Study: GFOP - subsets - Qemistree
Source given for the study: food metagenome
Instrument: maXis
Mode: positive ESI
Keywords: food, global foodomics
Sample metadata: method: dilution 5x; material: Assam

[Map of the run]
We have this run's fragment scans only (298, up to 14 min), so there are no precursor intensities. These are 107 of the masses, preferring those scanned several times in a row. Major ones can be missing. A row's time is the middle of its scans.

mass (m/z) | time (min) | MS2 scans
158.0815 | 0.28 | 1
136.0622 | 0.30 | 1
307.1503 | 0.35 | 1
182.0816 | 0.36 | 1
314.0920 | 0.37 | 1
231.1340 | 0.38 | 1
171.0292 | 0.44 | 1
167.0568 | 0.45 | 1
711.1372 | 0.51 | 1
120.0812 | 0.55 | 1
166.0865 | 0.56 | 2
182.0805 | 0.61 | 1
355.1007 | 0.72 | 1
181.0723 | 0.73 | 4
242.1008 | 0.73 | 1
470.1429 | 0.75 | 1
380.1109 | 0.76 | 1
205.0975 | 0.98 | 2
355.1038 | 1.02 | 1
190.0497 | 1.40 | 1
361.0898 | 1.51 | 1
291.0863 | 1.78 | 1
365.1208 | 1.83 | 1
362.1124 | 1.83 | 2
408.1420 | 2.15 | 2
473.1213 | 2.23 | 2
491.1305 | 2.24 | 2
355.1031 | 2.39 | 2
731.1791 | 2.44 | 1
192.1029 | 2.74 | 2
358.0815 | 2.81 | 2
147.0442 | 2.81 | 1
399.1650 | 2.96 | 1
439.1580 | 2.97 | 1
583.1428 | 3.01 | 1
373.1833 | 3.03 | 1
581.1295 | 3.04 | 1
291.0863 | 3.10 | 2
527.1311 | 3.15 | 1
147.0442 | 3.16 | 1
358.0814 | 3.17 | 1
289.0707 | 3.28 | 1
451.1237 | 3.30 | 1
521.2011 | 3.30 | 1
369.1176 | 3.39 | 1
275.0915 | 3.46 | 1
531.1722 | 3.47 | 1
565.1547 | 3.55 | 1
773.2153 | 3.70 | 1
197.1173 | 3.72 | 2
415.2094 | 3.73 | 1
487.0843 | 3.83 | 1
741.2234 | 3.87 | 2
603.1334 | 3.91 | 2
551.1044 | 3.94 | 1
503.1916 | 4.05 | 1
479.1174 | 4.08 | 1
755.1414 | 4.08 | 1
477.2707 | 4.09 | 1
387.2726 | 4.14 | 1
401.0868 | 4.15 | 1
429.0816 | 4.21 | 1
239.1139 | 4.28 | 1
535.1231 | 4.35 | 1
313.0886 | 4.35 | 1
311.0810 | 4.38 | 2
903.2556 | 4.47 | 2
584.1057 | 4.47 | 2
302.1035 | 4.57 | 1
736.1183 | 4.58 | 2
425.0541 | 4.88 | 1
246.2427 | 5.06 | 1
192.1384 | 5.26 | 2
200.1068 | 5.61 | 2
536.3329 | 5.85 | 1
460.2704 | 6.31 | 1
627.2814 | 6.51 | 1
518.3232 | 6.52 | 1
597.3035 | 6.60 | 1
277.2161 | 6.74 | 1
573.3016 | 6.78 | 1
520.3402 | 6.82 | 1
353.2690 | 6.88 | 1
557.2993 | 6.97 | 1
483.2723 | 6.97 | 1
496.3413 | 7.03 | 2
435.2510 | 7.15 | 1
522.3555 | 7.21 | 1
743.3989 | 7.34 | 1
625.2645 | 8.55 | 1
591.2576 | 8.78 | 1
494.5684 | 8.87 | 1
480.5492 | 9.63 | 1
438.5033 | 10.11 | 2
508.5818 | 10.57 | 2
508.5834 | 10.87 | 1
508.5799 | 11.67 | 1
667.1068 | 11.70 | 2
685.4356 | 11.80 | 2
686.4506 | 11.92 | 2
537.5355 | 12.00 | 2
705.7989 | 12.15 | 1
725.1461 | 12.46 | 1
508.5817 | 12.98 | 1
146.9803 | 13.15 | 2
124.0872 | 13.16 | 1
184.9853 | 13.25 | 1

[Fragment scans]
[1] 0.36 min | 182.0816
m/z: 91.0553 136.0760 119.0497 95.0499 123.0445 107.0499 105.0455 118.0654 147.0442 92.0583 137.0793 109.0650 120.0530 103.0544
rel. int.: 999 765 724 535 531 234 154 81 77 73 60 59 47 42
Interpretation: Assigned product ions: 136.0760 C8H10NO+, 91.0553 C7H7+. Level 2: Tyrosine | C9H11NO3 | [M+H]+ | C(c1ccc(O)cc1)C(N)C(=O)O. Compound class: Carboxylic acids and derivatives.

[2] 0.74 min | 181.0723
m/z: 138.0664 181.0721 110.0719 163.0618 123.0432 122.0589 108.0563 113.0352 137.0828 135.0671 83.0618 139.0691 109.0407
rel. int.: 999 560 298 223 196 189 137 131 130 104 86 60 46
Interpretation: C7H8N4O2, seen as [M+H]+. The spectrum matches Theobromine, Cn1cnc2c1c(=O)[nH]c(=O)n2C (MSI level 2). (Organoheterocyclic compounds > Imidazopyrimidines)

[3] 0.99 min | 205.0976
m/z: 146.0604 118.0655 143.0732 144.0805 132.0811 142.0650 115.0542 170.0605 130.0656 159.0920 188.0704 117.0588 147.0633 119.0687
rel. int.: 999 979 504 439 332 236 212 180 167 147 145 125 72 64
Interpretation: Fragment formulas: 146.0604 C9H8NO+, 118.0655 C8H8N+. C11H12N2O2, seen as [M+H]+. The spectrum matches Tryptophan, NC(Cc1c[nH]c2ccccc12)C(=O)O (MSI level 2). Class: Indoles and derivatives.

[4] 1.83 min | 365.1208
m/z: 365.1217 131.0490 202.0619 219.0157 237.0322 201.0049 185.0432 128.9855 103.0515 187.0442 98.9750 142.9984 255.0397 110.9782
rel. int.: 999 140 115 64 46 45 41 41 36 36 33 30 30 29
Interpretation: Peaks explained: 187.0442 C4H11O8+, 185.0432 C6H10NaO5+, 142.9984 C5H3O5+, 131.0490 C9H7O+. [M+Na]+ of C16H22O8; a weak lead is coniferin, COc1cc(C=CCO)ccc1OC1OC(CO)C(O)C(O)C1O or something close to it.

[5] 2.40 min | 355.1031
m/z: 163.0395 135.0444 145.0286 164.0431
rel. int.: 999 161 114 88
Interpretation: [M+H]+, C16H18O9, OC(=O)C1(O)CC(O)C(O)C(OC(=O)C=Cc2ccc(O)c(O)c2)C1, Chlorogenic Acid [level 2] The spectrum does not separate it from Cryptochlorogenic acid (O=C(C=Cc1ccc(O)c(O)c1)OC1C(O)CC(O)(C(=O)O)CC1O). Belongs to Organooxygen compounds.

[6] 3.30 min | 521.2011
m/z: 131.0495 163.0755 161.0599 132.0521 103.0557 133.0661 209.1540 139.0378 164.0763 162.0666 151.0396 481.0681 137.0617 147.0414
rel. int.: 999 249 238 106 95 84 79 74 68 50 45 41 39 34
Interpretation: [M+H-H2O]+ of C26H34O12; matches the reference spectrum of COc1ccc(C(OC2OC(CO)C(O)C(O)C2O)C(CO)Oc2ccc(C=CCO)cc2OC)cc1O. A positional isomer or stereoisomer could give the same spectrum. (Organooxygen compounds)

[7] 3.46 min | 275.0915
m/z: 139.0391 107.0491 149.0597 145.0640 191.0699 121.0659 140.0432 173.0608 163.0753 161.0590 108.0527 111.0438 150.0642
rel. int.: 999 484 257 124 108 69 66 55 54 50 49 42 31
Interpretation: C15H14O5, seen as [M+H]+. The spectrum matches Afzelechin, c1cc(C2Oc3cc(O)cc(O)c3CC2O)ccc1O (MSI level 2). Compound class: Flavonoids.

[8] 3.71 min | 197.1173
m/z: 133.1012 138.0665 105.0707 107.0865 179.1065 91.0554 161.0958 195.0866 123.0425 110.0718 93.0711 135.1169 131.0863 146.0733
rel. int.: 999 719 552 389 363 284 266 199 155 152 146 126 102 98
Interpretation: Neutral losses: H2O to 179.1065, 2 H2O to 161.0958, CH2O2 + H2O to 133.1012. Assigned product ions: 179.1065 C11H15O2+, 161.0958 C11H13O+, 135.1169 C10H15+, 133.1012 C10H13+, 107.0865 C8H11+, 105.0707 C8H9+. [M+H]+ of C11H16O3, probably Loliolide, CC1(C)CC(O)CC2(C)OC(=O)C=C12.
Possible structures for C11H16O3 [M+H]+ (probability): Loliolide, CC1(C)CC(O)CC2(C)OC(=O)C=C12 (86%); none of these (14%)

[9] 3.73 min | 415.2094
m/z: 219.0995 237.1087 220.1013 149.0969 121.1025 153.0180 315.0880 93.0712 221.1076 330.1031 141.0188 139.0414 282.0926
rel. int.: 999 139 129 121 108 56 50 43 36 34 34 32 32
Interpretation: Comes out with scan 8, and the two masses fit one molecule, C11H16O3, as [M+H]+ there and [2M+Na]+ here. [2M+Na]+ of C11H16O3, probably Loliolide, CC1(C)CC(O)CC2(C)OC(=O)C=C12. This ion alone may not settle the call.

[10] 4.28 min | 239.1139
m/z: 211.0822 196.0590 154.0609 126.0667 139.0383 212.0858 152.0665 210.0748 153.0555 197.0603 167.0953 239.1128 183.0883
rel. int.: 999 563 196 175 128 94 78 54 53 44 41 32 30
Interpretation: Neutral losses: C2H4 to 211.0822. [M+H]+ of C10H14N4O3; best candidate, uncertain: 8-Ethoxycaffeine, CCOc1nc2c(c(=O)n(C)c(=O)n2C)n1C. Class: Imidazopyrimidines.
Possible structures for C10H14N4O3 [M+H]+ (probability): 8-Ethoxycaffeine, CCOc1nc2c(c(=O)n(C)c(=O)n2C)n1C (69%); none of these (31%)

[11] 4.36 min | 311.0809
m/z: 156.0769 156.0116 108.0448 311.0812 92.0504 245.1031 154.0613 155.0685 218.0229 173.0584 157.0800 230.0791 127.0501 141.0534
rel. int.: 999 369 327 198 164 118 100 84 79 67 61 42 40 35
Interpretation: Assigned ions: 245.1031 C12H13N4O2+, 156.0769 C6H10N3O2+, 156.0116 C6H6NO2S+, 154.0613 C6H8N3O2+, 108.0448 C6H6NO+, 92.0504 C6H6N+. [M+H]+ of C12H14N4O4S, probably Sulfadimethoxine, COc1cc(NS(=O)(=O)c2ccc(N)cc2)nc(OC)n1. Class: Benzene and substituted derivatives.
Possible structures for C12H14N4O4S [M+H]+ (probability): Sulfadimethoxine, COc1cc(NS(=O)(=O)c2ccc(N)cc2)nc(OC)n1 (79%); sulphamoprine, COc1cc(OC)nc(NS(=O)(=O)c2ccc(N)cc2)n1 (9%); Sulfadoxine, COc1ncnc(NS(=O)(=O)c2ccc(N)cc2)c1OC (5%); none of these (7%)

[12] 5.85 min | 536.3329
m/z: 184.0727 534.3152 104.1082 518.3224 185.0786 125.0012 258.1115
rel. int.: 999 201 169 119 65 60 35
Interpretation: Neutral losses: H2O to 518.3224. Probably PC 18:1, C26H50NO8P, as [M+H]+.

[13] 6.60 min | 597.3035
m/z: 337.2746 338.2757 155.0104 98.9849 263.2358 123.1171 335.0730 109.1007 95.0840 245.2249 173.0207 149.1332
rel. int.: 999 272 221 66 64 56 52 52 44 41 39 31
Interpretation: A weak lead: LPI 18:2, C27H49O12P, [M+H]+.

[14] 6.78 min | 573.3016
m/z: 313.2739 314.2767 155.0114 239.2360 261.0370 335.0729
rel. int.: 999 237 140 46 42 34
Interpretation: Probably LPI 16:0, C25H49O12P, as [M+H]+.

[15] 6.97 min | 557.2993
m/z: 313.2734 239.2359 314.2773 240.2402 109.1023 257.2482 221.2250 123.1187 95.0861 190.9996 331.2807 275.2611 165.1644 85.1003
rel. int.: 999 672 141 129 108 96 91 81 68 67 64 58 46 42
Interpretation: A weak lead: SQMG 16:0, C25H48O11S, [M+H]+. This ion alone may not settle the call.

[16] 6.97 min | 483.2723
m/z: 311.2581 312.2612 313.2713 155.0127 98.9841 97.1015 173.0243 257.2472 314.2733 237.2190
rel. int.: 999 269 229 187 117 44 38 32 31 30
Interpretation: A weak lead: LPG 16:1, C22H43O9P, [M+H]+.

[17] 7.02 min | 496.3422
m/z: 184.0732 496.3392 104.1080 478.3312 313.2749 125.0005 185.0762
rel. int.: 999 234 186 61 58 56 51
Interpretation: Assigned ions: 184.0732 C5H15NO4P+, 104.1080 C5H14NO+. Level 3: LPC 16:0 | C24H50NO7P | [M+H]+.

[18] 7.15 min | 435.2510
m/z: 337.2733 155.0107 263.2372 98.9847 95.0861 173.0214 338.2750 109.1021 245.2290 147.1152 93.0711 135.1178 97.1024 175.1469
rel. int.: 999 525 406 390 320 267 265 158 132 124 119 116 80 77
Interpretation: Neutral losses: H3PO4 to 337.2733. Probably LPA 18:2, C21H39O7P, as [M+H]+.

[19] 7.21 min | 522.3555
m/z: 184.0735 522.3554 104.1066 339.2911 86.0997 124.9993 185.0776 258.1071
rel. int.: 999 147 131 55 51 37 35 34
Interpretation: Assigned product ions: 339.2911 C21H39O3+, 184.0735 C5H15NO4P+, 104.1066 C5H14NO+. Fragments are those of a lysophosphatidylcholine. Mass fits LPC 18:1, C26H52NO7P, as [M+H]+.

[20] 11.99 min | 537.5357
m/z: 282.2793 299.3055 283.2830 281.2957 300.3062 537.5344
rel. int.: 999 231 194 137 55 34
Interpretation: Peaks explained: 299.3055 C18H39N2O+, 282.2793 C18H36NO+, 281.2957 C18H37N2+. [M+H]+ of C34H68N2O2; a weak lead is N-[2-(hexadecanoylamino)ethyl]hexadecanamide, CCCCCCCCCCCCCCCC(=O)NCCNC(=O)CCCCCCCCCCCCCCC or something close to it. Class: Fatty Acyls.

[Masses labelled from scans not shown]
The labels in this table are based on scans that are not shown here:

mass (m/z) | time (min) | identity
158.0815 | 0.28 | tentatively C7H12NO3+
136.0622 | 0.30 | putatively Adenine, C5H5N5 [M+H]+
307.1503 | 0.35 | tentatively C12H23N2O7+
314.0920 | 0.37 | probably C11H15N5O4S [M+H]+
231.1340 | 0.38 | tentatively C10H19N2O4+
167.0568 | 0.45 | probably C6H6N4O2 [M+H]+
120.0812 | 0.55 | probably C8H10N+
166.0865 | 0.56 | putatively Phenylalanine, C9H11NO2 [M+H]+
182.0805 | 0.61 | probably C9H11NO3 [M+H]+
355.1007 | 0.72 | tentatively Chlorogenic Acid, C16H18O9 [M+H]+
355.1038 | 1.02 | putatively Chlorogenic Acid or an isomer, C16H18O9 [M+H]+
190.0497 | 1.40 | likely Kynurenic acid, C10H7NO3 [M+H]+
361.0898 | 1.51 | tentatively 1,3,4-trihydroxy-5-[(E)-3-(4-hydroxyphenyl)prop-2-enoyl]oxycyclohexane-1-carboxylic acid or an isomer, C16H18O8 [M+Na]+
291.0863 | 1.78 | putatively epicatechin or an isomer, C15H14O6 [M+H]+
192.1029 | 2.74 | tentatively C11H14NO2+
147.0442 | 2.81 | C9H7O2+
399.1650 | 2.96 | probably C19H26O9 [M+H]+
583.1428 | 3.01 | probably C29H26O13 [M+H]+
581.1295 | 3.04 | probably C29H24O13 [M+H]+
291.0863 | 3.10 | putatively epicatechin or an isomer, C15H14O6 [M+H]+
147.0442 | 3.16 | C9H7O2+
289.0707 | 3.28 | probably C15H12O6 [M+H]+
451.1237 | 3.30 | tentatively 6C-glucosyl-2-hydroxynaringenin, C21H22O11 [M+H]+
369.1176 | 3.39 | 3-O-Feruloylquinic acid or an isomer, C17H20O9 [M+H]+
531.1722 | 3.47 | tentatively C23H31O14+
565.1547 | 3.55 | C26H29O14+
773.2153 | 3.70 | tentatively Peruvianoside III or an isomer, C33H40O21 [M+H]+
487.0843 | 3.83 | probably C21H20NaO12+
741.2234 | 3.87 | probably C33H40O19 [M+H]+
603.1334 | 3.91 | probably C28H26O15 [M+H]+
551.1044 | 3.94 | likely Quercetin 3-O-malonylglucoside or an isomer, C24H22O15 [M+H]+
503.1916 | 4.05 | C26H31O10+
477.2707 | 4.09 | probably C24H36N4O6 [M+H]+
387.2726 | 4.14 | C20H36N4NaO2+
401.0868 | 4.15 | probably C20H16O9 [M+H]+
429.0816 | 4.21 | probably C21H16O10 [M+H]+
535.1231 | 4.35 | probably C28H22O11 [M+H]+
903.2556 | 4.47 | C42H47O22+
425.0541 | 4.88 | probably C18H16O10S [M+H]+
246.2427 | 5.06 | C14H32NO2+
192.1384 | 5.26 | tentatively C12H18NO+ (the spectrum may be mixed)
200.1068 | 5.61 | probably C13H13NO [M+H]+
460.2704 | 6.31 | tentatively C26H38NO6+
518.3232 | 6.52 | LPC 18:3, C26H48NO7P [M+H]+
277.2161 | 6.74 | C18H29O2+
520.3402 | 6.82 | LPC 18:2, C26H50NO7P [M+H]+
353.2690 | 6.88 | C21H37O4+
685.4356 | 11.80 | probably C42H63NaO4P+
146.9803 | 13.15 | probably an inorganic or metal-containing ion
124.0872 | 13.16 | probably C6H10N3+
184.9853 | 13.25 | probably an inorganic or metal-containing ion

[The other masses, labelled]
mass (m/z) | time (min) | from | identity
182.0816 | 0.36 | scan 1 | putatively Tyrosine, C9H11NO3 [M+H]+
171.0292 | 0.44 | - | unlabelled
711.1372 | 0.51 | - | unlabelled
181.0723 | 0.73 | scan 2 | putatively Theobromine, C7H8N4O2 [M+H]+
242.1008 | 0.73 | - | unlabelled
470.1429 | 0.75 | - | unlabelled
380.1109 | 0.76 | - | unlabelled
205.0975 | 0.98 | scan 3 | putatively Tryptophan, C11H12N2O2 [M+H]+
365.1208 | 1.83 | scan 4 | tentatively coniferin or an isomer, C16H22O8 [M+Na]+
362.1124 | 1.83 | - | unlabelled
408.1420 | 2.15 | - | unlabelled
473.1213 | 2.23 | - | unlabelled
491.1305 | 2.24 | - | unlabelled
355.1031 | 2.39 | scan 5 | putatively Chlorogenic Acid or an isomer, C16H18O9 [M+H]+
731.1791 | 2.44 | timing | probably [2M+Na]+ of the molecule that gives 355.1031 (putatively Chlorogenic Acid or an isomer)
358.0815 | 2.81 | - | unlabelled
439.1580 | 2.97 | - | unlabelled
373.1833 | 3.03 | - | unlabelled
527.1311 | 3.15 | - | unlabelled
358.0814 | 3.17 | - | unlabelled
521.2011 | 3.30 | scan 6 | putatively COc1ccc(C(OC2OC(CO)C(O)C(O)C2O)C(CO)Oc2ccc(C=CCO)cc2OC)cc1O or an isomer, C26H34O12 [M+H-H2O]+
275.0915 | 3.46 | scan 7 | putatively Afzelechin, C15H14O5 [M+H]+
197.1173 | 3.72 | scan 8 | likely Loliolide, C11H16O3 [M+H]+
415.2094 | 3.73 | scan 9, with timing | probably [2M+Na]+ of the molecule that gives 197.1173 (likely Loliolide)
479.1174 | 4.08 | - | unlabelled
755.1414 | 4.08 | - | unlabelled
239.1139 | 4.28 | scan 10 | tentatively 8-Ethoxycaffeine, C10H14N4O3 [M+H]+
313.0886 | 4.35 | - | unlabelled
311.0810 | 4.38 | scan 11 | likely Sulfadimethoxine, C12H14N4O4S [M+H]+, often an added standard
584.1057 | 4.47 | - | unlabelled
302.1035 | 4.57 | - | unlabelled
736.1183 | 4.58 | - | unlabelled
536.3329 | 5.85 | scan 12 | likely PC 18:1, C26H50NO8P [M+H]+
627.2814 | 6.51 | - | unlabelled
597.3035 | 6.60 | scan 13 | tentatively LPI 18:2, C27H49O12P [M+H]+
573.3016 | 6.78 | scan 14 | likely LPI 16:0, C25H49O12P [M+H]+
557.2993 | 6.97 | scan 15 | tentatively SQMG 16:0, C25H48O11S [M+H]+
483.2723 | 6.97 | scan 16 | tentatively LPG 16:1, C22H43O9P [M+H]+
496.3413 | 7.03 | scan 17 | LPC 16:0, C24H50NO7P [M+H]+
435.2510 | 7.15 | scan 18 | likely LPA 18:2, C21H39O7P [M+H]+
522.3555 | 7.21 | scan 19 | LPC 18:1, C26H52NO7P [M+H]+
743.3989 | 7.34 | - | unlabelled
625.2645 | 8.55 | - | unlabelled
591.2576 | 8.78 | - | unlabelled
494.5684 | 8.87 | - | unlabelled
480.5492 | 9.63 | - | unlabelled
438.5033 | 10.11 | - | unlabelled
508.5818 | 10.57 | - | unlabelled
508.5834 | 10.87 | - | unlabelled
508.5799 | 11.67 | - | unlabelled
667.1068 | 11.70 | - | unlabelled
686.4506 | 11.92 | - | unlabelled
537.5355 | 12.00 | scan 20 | tentatively N-[2-(hexadecanoylamino)ethyl]hexadecanamide or an isomer, C34H68N2O2 [M+H]+, usually a lab contaminant
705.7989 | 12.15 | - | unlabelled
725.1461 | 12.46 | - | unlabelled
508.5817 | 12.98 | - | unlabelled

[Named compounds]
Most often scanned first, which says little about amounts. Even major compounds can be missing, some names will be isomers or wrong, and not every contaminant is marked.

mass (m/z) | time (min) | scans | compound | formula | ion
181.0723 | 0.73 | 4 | putatively Theobromine | C7H8N4O2 | [M+H]+
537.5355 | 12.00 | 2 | tentatively N-[2-(hexadecanoylamino)ethyl]hexadecanamide or an isomer, usually a lab contaminant | C34H68N2O2 | [M+H]+
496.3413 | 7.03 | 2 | LPC 16:0 | C24H50NO7P | [M+H]+
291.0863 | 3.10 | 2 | putatively epicatechin or an isomer | C15H14O6 | [M+H]+
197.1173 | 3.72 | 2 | likely Loliolide | C11H16O3 | [M+H]+
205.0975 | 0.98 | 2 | putatively Tryptophan | C11H12N2O2 | [M+H]+
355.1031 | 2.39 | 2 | putatively Chlorogenic Acid or an isomer | C16H18O9 | [M+H]+
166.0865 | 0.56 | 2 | putatively Phenylalanine | C9H11NO2 | [M+H]+
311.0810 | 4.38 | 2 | likely Sulfadimethoxine, often an added standard | C12H14N4O4S | [M+H]+
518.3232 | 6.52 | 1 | LPC 18:3 | C26H48NO7P | [M+H]+
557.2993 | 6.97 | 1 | tentatively SQMG 16:0 | C25H48O11S | [M+H]+
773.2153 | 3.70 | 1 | tentatively Peruvianoside III or an isomer | C33H40O21 | [M+H]+
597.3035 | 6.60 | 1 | tentatively LPI 18:2 | C27H49O12P | [M+H]+
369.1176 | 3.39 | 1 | 3-O-Feruloylquinic acid or an isomer | C17H20O9 | [M+H]+
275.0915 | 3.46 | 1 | putatively Afzelechin | C15H14O5 | [M+H]+
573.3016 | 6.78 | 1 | likely LPI 16:0 | C25H49O12P | [M+H]+
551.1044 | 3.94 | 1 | likely Quercetin 3-O-malonylglucoside or an isomer | C24H22O15 | [M+H]+
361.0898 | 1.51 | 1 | tentatively 1,3,4-trihydroxy-5-[(E)-3-(4-hydroxyphenyl)prop-2-enoyl]oxycyclohexane-1-carboxylic acid or an isomer | C16H18O8 | [M+Na]+
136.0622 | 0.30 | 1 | putatively Adenine | C5H5N5 | [M+H]+
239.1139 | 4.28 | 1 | tentatively 8-Ethoxycaffeine | C10H14N4O3 | [M+H]+
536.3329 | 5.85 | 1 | likely PC 18:1 | C26H50NO8P | [M+H]+
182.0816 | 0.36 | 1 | putatively Tyrosine | C9H11NO3 | [M+H]+
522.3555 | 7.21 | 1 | LPC 18:1 | C26H52NO7P | [M+H]+
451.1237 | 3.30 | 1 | tentatively 6C-glucosyl-2-hydroxynaringenin | C21H22O11 | [M+H]+
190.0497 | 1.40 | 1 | likely Kynurenic acid | C10H7NO3 | [M+H]+
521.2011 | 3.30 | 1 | putatively COc1ccc(C(OC2OC(CO)C(O)C(O)C2O)C(CO)Oc2ccc(C=CCO)cc2OC)cc1O or an isomer | C26H34O12 | [M+H-H2O]+
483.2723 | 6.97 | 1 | tentatively LPG 16:1 | C22H43O9P | [M+H]+
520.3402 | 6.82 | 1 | LPC 18:2 | C26H50NO7P | [M+H]+
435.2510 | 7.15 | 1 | likely LPA 18:2 | C21H39O7P | [M+H]+
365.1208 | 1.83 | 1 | tentatively coniferin or an isomer | C16H22O8 | [M+Na]+